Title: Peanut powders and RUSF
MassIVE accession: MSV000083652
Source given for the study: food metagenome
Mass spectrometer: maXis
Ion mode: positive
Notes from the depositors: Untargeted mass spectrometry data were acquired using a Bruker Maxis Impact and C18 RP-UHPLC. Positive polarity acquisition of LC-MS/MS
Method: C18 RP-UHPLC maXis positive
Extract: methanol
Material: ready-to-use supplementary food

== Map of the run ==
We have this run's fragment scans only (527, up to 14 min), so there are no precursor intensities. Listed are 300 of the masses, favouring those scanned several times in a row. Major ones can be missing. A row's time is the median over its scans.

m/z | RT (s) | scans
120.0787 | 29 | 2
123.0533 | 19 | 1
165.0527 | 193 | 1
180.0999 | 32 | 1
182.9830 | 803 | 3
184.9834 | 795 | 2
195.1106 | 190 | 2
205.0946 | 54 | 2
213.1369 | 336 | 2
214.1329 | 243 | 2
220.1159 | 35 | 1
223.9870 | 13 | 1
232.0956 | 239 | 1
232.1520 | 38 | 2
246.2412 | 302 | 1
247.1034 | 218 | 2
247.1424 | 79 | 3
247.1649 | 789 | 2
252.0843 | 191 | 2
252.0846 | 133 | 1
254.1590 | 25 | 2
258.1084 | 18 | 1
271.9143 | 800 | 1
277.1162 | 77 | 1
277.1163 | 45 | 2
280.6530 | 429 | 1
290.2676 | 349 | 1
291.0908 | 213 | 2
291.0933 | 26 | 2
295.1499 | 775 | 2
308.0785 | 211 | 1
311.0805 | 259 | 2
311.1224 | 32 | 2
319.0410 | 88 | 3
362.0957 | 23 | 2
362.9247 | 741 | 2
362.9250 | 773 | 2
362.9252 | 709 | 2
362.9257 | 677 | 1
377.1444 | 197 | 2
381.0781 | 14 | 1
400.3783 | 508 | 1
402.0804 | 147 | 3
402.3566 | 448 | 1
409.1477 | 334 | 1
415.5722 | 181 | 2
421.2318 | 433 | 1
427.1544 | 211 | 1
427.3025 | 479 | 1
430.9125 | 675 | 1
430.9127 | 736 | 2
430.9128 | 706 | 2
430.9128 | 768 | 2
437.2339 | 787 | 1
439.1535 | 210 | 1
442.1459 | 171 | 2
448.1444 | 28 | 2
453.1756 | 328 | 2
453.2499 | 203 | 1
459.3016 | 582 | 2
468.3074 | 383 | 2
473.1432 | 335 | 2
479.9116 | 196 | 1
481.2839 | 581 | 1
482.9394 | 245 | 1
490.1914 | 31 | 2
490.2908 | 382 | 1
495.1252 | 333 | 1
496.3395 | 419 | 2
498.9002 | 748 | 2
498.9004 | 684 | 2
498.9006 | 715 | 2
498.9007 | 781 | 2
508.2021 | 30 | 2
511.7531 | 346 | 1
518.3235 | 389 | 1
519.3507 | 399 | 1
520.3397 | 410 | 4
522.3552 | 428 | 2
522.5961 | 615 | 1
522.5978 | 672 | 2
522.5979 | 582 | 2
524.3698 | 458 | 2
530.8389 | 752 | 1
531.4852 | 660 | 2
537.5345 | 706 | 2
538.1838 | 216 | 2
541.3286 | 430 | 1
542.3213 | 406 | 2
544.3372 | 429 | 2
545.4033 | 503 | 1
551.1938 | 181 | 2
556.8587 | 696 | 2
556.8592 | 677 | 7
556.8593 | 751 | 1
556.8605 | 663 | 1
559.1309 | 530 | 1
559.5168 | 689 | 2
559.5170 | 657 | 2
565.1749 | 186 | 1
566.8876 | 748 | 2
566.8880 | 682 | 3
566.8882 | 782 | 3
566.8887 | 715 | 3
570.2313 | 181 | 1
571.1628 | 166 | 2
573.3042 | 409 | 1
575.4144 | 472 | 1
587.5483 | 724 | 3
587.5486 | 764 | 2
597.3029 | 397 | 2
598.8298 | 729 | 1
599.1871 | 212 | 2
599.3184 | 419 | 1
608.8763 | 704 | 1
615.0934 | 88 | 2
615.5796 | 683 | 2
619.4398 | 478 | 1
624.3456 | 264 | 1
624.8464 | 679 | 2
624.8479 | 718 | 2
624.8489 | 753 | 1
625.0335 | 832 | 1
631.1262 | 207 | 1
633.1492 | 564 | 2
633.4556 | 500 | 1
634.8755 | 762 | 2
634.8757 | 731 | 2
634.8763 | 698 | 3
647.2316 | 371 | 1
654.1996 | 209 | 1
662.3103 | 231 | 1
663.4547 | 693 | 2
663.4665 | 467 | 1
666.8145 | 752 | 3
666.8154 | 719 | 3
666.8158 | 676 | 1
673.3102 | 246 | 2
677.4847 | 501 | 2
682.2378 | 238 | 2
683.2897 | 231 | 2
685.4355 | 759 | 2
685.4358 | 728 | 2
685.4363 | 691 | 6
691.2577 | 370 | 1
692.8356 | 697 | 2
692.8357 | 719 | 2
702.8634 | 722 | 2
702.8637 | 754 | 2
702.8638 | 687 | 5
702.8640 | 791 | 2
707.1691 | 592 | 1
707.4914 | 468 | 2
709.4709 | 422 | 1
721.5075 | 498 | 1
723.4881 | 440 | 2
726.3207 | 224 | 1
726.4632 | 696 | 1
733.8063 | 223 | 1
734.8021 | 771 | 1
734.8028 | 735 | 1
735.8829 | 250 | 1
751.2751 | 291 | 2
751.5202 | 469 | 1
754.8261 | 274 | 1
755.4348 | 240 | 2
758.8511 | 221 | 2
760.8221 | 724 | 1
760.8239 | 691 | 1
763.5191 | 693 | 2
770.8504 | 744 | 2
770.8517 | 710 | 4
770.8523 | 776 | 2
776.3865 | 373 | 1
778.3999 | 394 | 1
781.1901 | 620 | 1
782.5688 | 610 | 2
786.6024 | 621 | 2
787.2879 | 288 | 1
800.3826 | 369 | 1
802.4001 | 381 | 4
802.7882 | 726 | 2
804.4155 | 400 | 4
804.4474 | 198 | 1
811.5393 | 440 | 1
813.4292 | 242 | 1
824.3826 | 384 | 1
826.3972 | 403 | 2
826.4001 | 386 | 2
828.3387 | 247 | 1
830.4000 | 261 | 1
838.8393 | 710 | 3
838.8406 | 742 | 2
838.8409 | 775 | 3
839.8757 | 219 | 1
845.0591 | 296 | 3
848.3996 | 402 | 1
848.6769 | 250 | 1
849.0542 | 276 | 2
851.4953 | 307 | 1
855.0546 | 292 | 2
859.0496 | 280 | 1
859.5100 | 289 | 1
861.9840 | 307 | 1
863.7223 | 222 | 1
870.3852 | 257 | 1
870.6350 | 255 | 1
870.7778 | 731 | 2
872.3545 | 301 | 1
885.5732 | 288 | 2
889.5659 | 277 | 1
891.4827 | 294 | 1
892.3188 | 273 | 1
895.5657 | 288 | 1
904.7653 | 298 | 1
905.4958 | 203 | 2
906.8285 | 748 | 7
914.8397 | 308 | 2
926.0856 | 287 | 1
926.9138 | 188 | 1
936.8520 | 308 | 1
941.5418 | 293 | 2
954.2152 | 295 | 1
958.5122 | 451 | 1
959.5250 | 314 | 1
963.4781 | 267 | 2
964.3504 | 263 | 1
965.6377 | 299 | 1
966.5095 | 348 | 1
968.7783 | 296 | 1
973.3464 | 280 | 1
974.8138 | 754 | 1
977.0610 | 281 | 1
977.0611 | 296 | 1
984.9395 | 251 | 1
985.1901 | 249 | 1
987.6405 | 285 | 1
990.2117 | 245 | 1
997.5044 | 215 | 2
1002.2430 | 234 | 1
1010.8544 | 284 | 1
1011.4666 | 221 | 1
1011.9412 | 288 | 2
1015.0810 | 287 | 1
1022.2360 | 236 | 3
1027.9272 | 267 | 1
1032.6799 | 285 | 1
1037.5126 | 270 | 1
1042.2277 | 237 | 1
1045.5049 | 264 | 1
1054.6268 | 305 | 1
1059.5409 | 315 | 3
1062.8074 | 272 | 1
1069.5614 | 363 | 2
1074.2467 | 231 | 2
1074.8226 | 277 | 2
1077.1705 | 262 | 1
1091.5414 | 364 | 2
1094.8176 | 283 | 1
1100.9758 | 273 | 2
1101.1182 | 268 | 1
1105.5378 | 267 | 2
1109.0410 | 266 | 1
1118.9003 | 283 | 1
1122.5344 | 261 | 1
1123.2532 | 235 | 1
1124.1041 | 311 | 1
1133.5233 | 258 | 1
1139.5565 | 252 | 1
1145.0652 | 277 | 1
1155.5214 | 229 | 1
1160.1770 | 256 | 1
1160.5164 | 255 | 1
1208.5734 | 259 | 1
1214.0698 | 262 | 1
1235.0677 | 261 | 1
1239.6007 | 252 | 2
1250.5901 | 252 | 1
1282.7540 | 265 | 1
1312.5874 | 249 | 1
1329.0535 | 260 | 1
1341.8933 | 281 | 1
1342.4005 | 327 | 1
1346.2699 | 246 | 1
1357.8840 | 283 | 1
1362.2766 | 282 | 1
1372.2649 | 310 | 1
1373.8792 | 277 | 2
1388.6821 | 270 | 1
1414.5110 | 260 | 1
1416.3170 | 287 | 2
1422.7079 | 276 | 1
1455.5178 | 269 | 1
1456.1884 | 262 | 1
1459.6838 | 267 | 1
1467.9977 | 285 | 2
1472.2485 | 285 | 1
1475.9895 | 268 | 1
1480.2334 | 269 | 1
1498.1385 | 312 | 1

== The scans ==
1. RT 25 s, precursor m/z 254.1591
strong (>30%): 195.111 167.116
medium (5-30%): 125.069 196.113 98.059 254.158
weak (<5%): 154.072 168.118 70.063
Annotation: [M+H]+ of C11H19N5O2; a weak lead is Verpacamide A, NC(N)=NCCCC1NC(=O)C2CCCN2C1=O or something close to it. Likely class: Carboxylic acids and derivatives.
Peak formulas, by exact mass: 254.158 precursor; 195.111 C10H15N2O2+ (loss of CH5N3); 167.116 C9H15N2O+ (loss of C2H5N3O); 125.069 C6H9N2O+; 98.059 C5H8NO+

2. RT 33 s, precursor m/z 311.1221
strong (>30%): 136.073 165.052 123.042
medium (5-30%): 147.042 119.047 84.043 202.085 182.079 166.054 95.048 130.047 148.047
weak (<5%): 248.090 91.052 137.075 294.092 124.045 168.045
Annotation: Neutral formula C14H18N2O6 ([M+H]+); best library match Glutamyltyrosine, SMILES C(CC(=O)NC(Cc1ccc(O)cc1)C(=O)O)C(N)C(=O)O. Isomers are not excluded. Compound class: Organic acids and derivatives / Carboxylic acids and derivatives.
Peak formulas, by exact mass: 294.092 C14H16NO6+ (loss of NH3); 248.090 C13H14NO4+ (loss of CH5NO2); 202.085 C12H12NO2+; 182.079 C9H12NO3+; 165.052 C9H9O3+; 147.042 C9H7O2+; 136.073 C8H10NO+ tyrosine immonium; 130.047 C5H8NO3+; 123.042 C7H7O2+; 119.047 C8H7O+; 95.048 C6H7O+; 91.052 C7H7+ benzyl/tropylium; 84.043 C4H6NO+

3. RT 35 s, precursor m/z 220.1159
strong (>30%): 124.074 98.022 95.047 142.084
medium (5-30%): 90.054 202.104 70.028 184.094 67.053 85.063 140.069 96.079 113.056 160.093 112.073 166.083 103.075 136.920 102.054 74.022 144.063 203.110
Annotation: Level 3: C9H17NO5 | [M+H]+ | pantothenic acid or isomer | CC(C)(CO)C(O)C(=O)NCCC(=O)O. Compound class: Organic oxygen compounds > Organooxygen compounds.
Peak formulas, by exact mass: 202.104 C9H16NO4+ (loss of H2O); 184.094 C9H14NO3+ (loss of 2 H2O); 142.084 C7H12NO2+ (loss of C2H6O3); 124.074 C7H10NO+; 112.073 C6H10NO+; 103.075 C5H11O2+; 98.022 C4H4NO2+; 96.079 C6H10N+; 95.047 C6H7O+; 90.054 C3H8NO2+; 85.063 C5H9O+; 74.022 C2H4NO2+; 70.028 C3H4NO+; 67.053 C5H7+

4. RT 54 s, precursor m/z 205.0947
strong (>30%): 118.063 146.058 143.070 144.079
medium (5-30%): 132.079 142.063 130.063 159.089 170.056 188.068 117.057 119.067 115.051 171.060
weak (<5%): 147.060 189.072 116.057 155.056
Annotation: Likely Tryptophan, NC(Cc1c[nH]c2ccccc12)C(=O)O (C11H12N2O2, [M+H]+). Likely class: Indoles and derivatives.
Possible structures for C11H12N2O2 [M+H]+ (probability): Tryptophan, NC(Cc1c[nH]c2ccccc12)C(=O)O: 0.72; something else: 0.28
Peak formulas, by exact mass: 188.068 C11H10NO2+ (loss of NH3); 159.089 C10H11N2+ tryptophan immonium; 146.058 C9H8NO+ (loss of C2H5NO); 144.079 C10H10N+ (loss of CH3NO2); 142.063 C10H8N+ (loss of CH5NO2); 132.079 C9H10N+ (loss of C2H3NO2); 130.063 C9H8N+ indolylmethyl (quinolinium); 118.063 C8H8N+ (loss of C3H5NO2); 115.051 C9H7+ (loss of C2H6N2O2)

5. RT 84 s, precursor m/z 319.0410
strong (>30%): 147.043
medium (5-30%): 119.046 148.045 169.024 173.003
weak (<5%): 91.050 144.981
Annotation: Likely Coutaric acid, O=C(C=Cc1ccc(O)cc1)OC(C(=O)O)C(O)C(=O)O (C13H12O8, [M+Na]+). Likely class: Cinnamic acids and derivatives.
Possible structures for C13H12O8 [M+Na]+ (probability): Coutaric acid, O=C(C=Cc1ccc(O)cc1)OC(C(=O)O)C(O)C(=O)O: 0.74; O=C(C=Cc1ccc(O)cc1)OC(=O)C(O)C(O)C(=O)O: 0.03; something else: 0.23
Peak formulas, by exact mass: 173.003 C4H6NaO6+; 169.024 C9H6NaO2+; 147.043 C9H7O2+ coumaroyl acylium

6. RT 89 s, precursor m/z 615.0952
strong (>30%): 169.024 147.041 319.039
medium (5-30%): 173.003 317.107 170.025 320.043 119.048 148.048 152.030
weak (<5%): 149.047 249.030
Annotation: Elutes with scan 5, and together they fit one molecule, C13H12O8, as [M+Na]+ there and [2M+Na]+ here. Tentatively Coutaric acid, O=C(C=Cc1ccc(O)cc1)OC(C(=O)O)C(O)C(=O)O (C13H12O8, [2M+Na]+). Likely class: Cinnamic acids and derivatives. Another ion of the same compound would help confirm this.
Peak formulas, by exact mass: 173.003 C4H6NaO6+; 169.024 C9H6NaO2+; 119.048 C8H7O+

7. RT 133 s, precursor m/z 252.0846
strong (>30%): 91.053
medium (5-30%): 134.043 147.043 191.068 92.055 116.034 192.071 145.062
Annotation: Likely Phenylacetylaspartic acid, O=C(O)CC(NC(=O)Cc1ccccc1)C(=O)O (C12H13NO5, [M+H]+). Likely class: Carboxylic acids and derivatives.
Possible structures for C12H13NO5 [M+H]+ (probability): Phenylacetylaspartic acid, O=C(O)CC(NC(=O)Cc1ccccc1)C(=O)O: 0.76; something else: 0.24
Peak formulas, by exact mass: 191.068 C11H11O3+ (loss of CH3NO2); 147.043 C9H7O2+; 145.062 C10H9O+; 134.043 C4H8NO4+; 116.034 C4H6NO3+; 91.053 C7H7+ benzyl/tropylium

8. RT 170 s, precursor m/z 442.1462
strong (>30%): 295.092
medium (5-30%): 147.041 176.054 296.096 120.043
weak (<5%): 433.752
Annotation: folic acid, Nc1nc(=O)c2nc(CNc3ccc(C(=O)NC(CCC(=O)O)C(=O)O)cc3)cnc2[nH]1; C19H19N7O6, [M+H]+. No standard was run. Likely class: Carboxylic acids and derivatives.
Possible structures for C19H19N7O6 [M+H]+ (probability): folic acid, Nc1nc(=O)c2nc(CNc3ccc(C(=O)NC(CCC(=O)O)C(=O)O)cc3)cnc2[nH]1: 0.96; something else: 0.04
Peak formulas, by exact mass: 120.043 C7H6NO+

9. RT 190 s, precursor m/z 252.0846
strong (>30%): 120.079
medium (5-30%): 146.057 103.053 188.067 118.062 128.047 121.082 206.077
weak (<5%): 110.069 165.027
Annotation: Tentatively n-carboxyacetyl-d-phenylalanine, O=C(O)CC(=O)NC(Cc1ccccc1)C(=O)O (C12H13NO5, [M+H]+).
Possible structures for C12H13NO5 [M+H]+ (probability): n-carboxyacetyl-d-phenylalanine, O=C(O)CC(=O)NC(Cc1ccccc1)C(=O)O: 0.52; something else: 0.48
Peak formulas, by exact mass: 188.067 C11H10NO2+ (loss of CH2O2 + H2O); 146.057 C9H8NO+; 128.047 C9H6N+; 120.079 C8H10N+; 118.062 C8H8N+; 103.053 C8H7+

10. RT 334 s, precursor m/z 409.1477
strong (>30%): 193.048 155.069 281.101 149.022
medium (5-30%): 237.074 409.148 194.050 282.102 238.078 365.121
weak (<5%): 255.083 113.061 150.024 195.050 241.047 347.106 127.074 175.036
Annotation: [M+H]+ of C20H24O9; a weak lead is O=C1CCCCC(=O)OCCOC(=O)c2ccccc2C(=O)OCCOCCO1 or something close to it. Likely class: Carboxylic acids and derivatives.
Possible structures for C20H24O9 [M+H]+ (probability): O=C1CCCCC(=O)OCCOC(=O)c2ccccc2C(=O)OCCOCCO1: 0.18; O=C1CCCCC(=O)OCCOC(=O)c2cccc(c2)C(=O)OCCOCCO1: 0.11; something else: 0.71
Peak formulas, by exact mass: 409.148 precursor; 365.121 C18H21O8+ (loss of C2H4O); 281.101 C14H17O6+; 255.083 C12H15O6+; 237.074 C12H13O5+; 193.048 C10H9O4+; 155.069 C8H11O3+; 149.022 C8H5O3+

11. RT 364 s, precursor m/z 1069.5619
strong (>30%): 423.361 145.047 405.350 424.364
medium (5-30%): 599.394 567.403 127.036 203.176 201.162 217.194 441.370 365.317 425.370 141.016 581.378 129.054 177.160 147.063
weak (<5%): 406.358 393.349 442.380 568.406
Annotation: Likely Soyasaponin bg, CC1=C(O)C(=O)CC(OC2CC(C)(C)CC3C4=CCC5C6(C)CCC(OC7OC(C(=O)O)C(O)C(O)C7OC7OC(CO)C(O)C(O)C7OC7OC(C)C(O)C(O)C7O)C(C)(CO)C6CCC5(C)C4(C)CCC23C)O1 or a close isomer (C54H84O21, [M+H]+).
Peak formulas, by exact mass: 441.370 C30H49O2+; 423.361 C30H47O+; 393.349 C29H45+; 365.317 C27H41+; 217.194 C16H25+; 203.176 C15H23+; 201.162 C15H21+; 147.063 C6H11O4+; 145.047 C6H9O4+; 141.016 C6H5O4+; 129.054 C6H9O3+

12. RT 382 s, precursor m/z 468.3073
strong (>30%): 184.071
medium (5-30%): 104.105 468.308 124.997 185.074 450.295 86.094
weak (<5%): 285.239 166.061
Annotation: lysophosphatidylcholine; LPC 14:0; C22H46NO7P; [M+H]+.
Peak formulas, by exact mass: 468.308 precursor; 450.295 C22H45NO6P+ (loss of H2O); 285.239 C17H33O3+; 184.071 C5H15NO4P+; 124.997 C2H6O4P+; 104.105 C5H14NO+; 86.094 C5H12N+

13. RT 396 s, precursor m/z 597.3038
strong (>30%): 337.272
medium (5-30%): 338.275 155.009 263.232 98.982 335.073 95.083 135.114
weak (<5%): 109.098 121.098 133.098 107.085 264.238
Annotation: A weak lead: LPI 18:2, C27H49O12P, [M+H]+.
Peak formulas, by exact mass: 337.272 C21H37O3+; 335.073 C9H20O11P+; 263.232 C18H31O+; 155.009 C3H8O5P+; 135.114 C10H15+; 98.982 H4O4P+; 95.083 C7H11+

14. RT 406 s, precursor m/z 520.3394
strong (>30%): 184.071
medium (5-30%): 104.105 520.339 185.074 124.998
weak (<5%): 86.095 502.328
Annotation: Fragments are those of a lysophosphatidylcholine. Mass fits LPC 18:2, C26H50NO7P, as [M+H]+.
Peak formulas, by exact mass: 520.339 precursor; 184.071 C5H15NO4P+; 124.998 C2H6O4P+; 104.105 C5H14NO+; 86.095 C5H12N+

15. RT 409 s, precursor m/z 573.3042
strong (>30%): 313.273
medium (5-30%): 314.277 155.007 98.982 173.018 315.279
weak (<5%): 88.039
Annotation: Likely the lipid LPI 16:0 (C25H49O12P, [M+H]+).
Peak formulas, by exact mass: 313.273 C19H37O3+; 173.018 C3H10O6P+; 155.007 C3H8O5P+; 98.982 H4O4P+

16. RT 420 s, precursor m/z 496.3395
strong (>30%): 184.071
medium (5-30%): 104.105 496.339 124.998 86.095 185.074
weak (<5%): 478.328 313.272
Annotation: [M+H]+ of LPC 16:0, C24H50NO7P (rule-based lipid annotation). The spectrum gives chain length, not branching or attachment site.
Peak formulas, by exact mass: 496.339 precursor; 478.328 C24H49NO6P+ (loss of H2O); 313.272 C19H37O3+; 184.071 C5H15NO4P+; 124.998 C2H6O4P+; 104.105 C5H14NO+; 86.095 C5H12N+

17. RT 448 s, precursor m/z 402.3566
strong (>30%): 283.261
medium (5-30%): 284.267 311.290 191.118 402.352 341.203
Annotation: [M]+ of C23H48NO4; a weak lead is 2-hexadecanoyloxyethyl-bis(2-hydroxyethyl)-methylazanium, CCCCCCCCCCCCCCCC(=O)OCC[N+](C)(CCO)CCO or something close to it. This scan alone may not settle the call.
Peak formulas, by exact mass: 402.352 precursor; 311.290 C20H39O2+ (loss of C3H9NO2); 283.261 C18H35O2+

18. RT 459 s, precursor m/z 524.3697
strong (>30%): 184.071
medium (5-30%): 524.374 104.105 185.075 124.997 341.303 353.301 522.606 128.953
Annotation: lysophosphatidylcholine; LPC 18:0; C26H54NO7P; [M+H]+. The spectrum gives chain length, not branching or attachment site.
Peak formulas, by exact mass: 353.301 C22H41O3+; 341.303 C21H41O3+; 184.071 C5H15NO4P+; 124.997 C2H6O4P+; 104.105 C5H14NO+

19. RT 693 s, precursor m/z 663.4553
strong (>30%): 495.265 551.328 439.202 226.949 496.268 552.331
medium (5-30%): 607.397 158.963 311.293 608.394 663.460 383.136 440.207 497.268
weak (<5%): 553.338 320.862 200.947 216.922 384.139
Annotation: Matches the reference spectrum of Tris(2,4-di-tert-butylphenyl)phosphate. Formula C42H63O4P, ion [M+H]+, structure CC(C)(C)c1ccc(OP(=O)(Oc2ccc(C(C)(C)C)cc2C(C)(C)C)Oc2ccc(C(C)(C)C)cc2C(C)(C)C)c(C(C)(C)C)c1. (Organic phosphoric acids and derivatives).
Peak formulas, by exact mass: 553.338 C34H50O4P+; 551.328 C34H48O4P+; 495.265 C30H40O4P+; 439.202 C26H32O4P+; 383.136 C22H24O4P+

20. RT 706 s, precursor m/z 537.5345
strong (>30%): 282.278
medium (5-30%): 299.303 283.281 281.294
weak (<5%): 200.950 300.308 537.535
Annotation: [M+H]+ of C34H68N2O2; a weak lead is N-[2-(hexadecanoylamino)ethyl]hexadecanamide, CCCCCCCCCCCCCCCC(=O)NCCNC(=O)CCCCCCCCCCCCCCC or something close to it. Likely class: Fatty Acyls.
Peak formulas, by exact mass: 537.535 precursor; 299.303 C18H39N2O+; 282.278 C18H36NO+; 281.294 C18H37N2+

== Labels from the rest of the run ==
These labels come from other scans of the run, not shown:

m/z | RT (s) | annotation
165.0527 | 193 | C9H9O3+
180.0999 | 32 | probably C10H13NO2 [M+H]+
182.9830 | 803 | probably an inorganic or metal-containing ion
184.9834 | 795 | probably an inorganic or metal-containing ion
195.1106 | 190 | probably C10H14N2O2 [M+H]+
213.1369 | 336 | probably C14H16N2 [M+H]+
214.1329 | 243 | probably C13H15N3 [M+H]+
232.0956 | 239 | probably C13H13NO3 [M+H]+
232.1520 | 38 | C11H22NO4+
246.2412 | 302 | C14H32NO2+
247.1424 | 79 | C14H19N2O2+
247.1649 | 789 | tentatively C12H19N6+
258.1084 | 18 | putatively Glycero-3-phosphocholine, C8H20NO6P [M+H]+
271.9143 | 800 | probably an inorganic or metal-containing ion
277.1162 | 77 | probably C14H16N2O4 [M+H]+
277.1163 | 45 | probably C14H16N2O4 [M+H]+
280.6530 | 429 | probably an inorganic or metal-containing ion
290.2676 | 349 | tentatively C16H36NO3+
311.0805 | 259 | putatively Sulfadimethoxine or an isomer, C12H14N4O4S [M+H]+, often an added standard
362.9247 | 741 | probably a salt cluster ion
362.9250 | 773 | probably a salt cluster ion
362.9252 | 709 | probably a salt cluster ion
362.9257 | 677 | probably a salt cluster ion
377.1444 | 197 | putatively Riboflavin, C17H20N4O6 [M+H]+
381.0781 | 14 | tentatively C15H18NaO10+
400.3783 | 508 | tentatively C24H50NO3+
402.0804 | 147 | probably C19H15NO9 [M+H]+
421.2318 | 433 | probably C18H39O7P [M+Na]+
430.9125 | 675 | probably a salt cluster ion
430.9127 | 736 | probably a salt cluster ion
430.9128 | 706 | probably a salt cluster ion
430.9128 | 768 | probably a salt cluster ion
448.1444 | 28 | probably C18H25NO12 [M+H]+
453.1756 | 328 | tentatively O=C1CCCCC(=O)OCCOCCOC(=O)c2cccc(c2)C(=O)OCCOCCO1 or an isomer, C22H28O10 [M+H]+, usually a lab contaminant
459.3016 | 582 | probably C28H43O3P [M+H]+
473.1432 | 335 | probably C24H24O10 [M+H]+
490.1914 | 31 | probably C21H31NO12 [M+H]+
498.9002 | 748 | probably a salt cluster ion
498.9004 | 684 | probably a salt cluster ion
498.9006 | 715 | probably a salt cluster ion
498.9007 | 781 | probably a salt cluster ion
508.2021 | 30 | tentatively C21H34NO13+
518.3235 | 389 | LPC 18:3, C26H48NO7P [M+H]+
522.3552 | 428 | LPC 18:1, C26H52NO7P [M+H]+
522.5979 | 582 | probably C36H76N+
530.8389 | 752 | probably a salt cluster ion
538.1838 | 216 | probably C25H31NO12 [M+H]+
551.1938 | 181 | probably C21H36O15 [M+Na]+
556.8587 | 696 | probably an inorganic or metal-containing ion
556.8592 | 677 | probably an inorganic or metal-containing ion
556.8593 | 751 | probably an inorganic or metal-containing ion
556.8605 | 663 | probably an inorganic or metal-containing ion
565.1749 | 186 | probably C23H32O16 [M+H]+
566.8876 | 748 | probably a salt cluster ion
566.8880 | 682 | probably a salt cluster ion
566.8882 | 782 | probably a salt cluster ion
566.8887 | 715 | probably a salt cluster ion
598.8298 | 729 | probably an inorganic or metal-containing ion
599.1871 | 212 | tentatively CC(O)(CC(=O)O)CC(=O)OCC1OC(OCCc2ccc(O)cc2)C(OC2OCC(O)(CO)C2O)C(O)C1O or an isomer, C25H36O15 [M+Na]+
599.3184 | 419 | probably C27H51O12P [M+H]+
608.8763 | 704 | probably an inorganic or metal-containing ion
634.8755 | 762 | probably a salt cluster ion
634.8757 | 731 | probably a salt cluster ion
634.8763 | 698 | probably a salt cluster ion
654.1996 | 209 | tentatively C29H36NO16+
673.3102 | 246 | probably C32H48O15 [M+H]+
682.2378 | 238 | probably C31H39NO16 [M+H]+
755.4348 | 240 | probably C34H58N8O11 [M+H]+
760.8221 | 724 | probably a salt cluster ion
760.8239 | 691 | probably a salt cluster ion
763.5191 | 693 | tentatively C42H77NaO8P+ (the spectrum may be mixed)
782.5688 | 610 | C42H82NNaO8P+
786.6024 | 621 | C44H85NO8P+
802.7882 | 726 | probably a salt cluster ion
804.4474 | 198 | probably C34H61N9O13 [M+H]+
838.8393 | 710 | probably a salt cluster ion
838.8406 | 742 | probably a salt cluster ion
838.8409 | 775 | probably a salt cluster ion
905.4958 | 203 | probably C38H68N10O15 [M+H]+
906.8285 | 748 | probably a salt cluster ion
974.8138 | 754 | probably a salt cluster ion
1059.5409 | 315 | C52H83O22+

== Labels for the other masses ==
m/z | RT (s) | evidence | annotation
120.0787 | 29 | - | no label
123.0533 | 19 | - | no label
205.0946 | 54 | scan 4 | likely Tryptophan, C11H12N2O2 [M+H]+
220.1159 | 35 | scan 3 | tentatively pantothenic acid or an isomer, C9H17NO5 [M+H]+
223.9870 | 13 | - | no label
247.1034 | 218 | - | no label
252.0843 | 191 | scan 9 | tentatively n-carboxyacetyl-d-phenylalanine, C12H13NO5 [M+H]+
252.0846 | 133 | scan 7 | likely Phenylacetylaspartic acid, C12H13NO5 [M+H]+
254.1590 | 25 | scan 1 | tentatively Verpacamide A or an isomer, C11H19N5O2 [M+H]+
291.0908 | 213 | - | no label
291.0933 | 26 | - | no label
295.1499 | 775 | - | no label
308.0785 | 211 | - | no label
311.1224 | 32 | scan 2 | putatively Glutamyltyrosine, C14H18N2O6 [M+H]+
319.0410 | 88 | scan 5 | likely Coutaric acid, C13H12O8 [M+Na]+
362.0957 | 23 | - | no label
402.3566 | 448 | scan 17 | tentatively 2-hexadecanoyloxyethyl-bis(2-hydroxyethyl)-methylazanium or an isomer, C23H48NO4 [M]+, usually a lab contaminant
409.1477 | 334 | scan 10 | tentatively O=C1CCCCC(=O)OCCOC(=O)c2ccccc2C(=O)OCCOCCO1 or an isomer, C20H24O9 [M+H]+, usually a lab contaminant
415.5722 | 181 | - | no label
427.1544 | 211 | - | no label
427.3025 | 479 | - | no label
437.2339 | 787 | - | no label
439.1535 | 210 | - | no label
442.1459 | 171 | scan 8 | folic acid, C19H19N7O6 [M+H]+
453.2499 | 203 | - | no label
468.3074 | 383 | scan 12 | LPC 14:0, C22H46NO7P [M+H]+
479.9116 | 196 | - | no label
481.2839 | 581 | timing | probably [M+Na]+ of the molecule that gives 459.3016 (C28H43O3P)
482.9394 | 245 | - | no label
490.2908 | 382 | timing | probably [M+Na]+ of the molecule that gives 468.3074 (LPC 14:0)
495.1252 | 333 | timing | probably [M+Na]+ of the molecule that gives 473.1432 (C24H24O10)
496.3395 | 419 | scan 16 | LPC 16:0, C24H50NO7P [M+H]+
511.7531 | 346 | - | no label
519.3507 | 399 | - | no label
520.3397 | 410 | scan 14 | LPC 18:2, C26H50NO7P [M+H]+
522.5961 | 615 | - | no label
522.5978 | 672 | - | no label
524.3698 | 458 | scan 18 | LPC 18:0, C26H54NO7P [M+H]+
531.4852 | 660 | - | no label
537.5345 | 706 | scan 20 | tentatively N-[2-(hexadecanoylamino)ethyl]hexadecanamide or an isomer, C34H68N2O2 [M+H]+, usually a lab contaminant
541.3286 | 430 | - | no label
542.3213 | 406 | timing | probably [M+Na]+ of the molecule that gives 520.3397 (LPC 18:2)
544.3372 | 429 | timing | probably [M+Na]+ of the molecule that gives 522.3552 (LPC 18:1)
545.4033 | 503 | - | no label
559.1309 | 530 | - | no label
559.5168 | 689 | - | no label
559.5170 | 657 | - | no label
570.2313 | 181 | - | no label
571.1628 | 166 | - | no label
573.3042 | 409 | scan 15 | likely LPI 16:0, C25H49O12P [M+H]+
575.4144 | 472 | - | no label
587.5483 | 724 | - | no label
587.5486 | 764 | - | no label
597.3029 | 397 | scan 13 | tentatively LPI 18:2, C27H49O12P [M+H]+
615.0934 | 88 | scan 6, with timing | probably [2M+Na]+ of the molecule that gives 319.0410 (likely Coutaric acid)
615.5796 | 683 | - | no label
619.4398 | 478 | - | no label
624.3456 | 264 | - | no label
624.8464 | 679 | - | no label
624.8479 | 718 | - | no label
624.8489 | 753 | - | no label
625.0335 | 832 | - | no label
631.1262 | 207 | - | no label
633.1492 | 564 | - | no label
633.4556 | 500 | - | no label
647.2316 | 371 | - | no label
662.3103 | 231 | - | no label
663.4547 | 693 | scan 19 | putatively Tris(2,4-di-tert-butylphenyl)phosphate, C42H63O4P [M+H]+, usually a lab contaminant
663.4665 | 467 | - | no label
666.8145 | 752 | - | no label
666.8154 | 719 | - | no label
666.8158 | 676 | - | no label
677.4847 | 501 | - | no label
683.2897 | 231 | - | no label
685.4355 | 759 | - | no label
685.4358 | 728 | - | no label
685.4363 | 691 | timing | probably [M+Na]+ of the molecule that gives 663.4547 (putatively Tris(2,4-di-tert-butylphenyl)phosphate), usually a lab contaminant
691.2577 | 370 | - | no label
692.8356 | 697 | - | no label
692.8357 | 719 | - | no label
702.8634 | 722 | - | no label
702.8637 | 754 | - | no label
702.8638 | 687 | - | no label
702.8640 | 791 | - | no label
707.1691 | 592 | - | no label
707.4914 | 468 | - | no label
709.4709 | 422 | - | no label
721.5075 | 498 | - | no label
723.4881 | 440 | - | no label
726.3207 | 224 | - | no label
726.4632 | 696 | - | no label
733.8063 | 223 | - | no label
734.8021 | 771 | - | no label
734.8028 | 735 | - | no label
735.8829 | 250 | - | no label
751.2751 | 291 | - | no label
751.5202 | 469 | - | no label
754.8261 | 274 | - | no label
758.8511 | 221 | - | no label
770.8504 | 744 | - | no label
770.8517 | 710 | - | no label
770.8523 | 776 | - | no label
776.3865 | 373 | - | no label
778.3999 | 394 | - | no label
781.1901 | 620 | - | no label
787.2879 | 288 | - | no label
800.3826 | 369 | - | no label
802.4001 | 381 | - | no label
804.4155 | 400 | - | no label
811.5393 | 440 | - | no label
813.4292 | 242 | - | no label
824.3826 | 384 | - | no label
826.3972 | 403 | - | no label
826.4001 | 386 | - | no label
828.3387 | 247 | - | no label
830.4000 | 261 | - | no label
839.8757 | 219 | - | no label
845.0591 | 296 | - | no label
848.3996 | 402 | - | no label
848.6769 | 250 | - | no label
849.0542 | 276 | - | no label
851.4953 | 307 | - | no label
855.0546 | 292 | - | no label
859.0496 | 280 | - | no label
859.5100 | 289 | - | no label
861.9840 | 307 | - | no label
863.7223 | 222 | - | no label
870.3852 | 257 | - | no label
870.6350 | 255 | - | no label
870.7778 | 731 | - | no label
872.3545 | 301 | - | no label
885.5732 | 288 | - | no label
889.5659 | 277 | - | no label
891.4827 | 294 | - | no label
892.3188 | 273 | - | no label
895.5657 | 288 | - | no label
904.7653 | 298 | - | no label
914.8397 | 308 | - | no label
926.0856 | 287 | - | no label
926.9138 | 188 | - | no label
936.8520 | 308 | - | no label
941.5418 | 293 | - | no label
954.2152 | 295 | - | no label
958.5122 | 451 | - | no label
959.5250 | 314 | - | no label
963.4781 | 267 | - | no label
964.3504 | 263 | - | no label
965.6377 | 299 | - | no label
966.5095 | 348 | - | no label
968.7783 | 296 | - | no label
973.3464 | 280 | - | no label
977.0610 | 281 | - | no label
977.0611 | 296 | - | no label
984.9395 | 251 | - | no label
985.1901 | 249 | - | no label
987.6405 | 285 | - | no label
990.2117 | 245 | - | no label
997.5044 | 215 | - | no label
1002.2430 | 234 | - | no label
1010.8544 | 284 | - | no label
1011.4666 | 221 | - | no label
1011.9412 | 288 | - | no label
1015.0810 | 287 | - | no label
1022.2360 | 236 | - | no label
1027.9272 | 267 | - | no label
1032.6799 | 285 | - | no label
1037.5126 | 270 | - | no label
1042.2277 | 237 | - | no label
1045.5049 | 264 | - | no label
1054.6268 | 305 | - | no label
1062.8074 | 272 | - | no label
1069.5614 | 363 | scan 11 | likely Soyasaponin bg or an isomer, C54H84O21 [M+H]+
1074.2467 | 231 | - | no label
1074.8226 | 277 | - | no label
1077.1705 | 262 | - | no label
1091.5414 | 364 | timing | probably [M+Na]+ of the molecule that gives 1069.5614 (likely Soyasaponin bg or an isomer)
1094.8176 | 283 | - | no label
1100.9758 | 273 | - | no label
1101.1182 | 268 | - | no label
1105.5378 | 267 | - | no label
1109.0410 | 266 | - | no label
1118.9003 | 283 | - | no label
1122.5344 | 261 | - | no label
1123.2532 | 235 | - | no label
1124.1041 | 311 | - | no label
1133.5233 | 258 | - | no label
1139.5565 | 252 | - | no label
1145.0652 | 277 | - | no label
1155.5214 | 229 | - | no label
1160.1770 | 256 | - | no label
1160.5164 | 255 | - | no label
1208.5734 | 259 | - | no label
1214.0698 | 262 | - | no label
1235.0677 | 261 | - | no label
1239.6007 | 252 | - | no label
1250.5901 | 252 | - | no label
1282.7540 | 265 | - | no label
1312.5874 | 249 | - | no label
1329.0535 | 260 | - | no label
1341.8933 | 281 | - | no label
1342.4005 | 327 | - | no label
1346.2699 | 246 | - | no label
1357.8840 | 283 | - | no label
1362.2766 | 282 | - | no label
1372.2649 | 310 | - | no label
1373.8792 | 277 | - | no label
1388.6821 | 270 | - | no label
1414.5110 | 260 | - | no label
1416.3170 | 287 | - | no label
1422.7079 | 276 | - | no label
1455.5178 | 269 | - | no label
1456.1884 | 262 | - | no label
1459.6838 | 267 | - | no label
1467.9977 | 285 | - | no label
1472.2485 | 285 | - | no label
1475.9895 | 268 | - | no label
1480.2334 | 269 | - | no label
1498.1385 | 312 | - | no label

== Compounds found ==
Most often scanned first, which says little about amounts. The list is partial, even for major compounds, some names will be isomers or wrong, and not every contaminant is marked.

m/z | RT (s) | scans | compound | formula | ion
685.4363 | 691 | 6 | putatively Tris(2,4-di-tert-butylphenyl)phosphate, usually a lab contaminant | C42H63O4P | probably [M+Na]+
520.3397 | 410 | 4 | LPC 18:2 | C26H50NO7P | [M+H]+
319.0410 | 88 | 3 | likely Coutaric acid | C13H12O8 | [M+Na]+
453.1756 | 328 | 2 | tentatively O=C1CCCCC(=O)OCCOCCOC(=O)c2cccc(c2)C(=O)OCCOCCO1 or an isomer, usually a lab contaminant | C22H28O10 | [M+H]+
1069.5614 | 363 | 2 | likely Soyasaponin bg or an isomer | C54H84O21 | [M+H]+
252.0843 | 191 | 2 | tentatively n-carboxyacetyl-d-phenylalanine | C12H13NO5 | [M+H]+
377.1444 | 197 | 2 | putatively Riboflavin | C17H20N4O6 | [M+H]+
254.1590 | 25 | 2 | tentatively Verpacamide A or an isomer | C11H19N5O2 | [M+H]+
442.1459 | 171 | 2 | folic acid | C19H19N7O6 | [M+H]+
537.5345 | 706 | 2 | tentatively N-[2-(hexadecanoylamino)ethyl]hexadecanamide or an isomer, usually a lab contaminant | C34H68N2O2 | [M+H]+
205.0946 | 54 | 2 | likely Tryptophan | C11H12N2O2 | [M+H]+
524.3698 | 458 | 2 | LPC 18:0 | C26H54NO7P | [M+H]+
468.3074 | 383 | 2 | LPC 14:0 | C22H46NO7P | [M+H]+
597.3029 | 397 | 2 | tentatively LPI 18:2 | C27H49O12P | [M+H]+
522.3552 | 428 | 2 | LPC 18:1 | C26H52NO7P | [M+H]+
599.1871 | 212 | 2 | tentatively CC(O)(CC(=O)O)CC(=O)OCC1OC(OCCc2ccc(O)cc2)C(OC2OCC(O)(CO)C2O)C(O)C1O or an isomer | C25H36O15 | [M+Na]+
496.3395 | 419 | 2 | LPC 16:0 | C24H50NO7P | [M+H]+
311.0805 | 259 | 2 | putatively Sulfadimethoxine or an isomer, often an added standard | C12H14N4O4S | [M+H]+
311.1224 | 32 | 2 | putatively Glutamyltyrosine | C14H18N2O6 | [M+H]+
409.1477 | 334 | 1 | tentatively O=C1CCCCC(=O)OCCOC(=O)c2ccccc2C(=O)OCCOCCO1 or an isomer, usually a lab contaminant | C20H24O9 | [M+H]+
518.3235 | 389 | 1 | LPC 18:3 | C26H48NO7P | [M+H]+
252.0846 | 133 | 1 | likely Phenylacetylaspartic acid | C12H13NO5 | [M+H]+
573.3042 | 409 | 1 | likely LPI 16:0 | C25H49O12P | [M+H]+
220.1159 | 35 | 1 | tentatively pantothenic acid or an isomer | C9H17NO5 | [M+H]+
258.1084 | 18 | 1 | putatively Glycero-3-phosphocholine | C8H20NO6P | [M+H]+
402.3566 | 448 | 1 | tentatively 2-hexadecanoyloxyethyl-bis(2-hydroxyethyl)-methylazanium or an isomer, usually a lab contaminant | C23H48NO4 | [M]+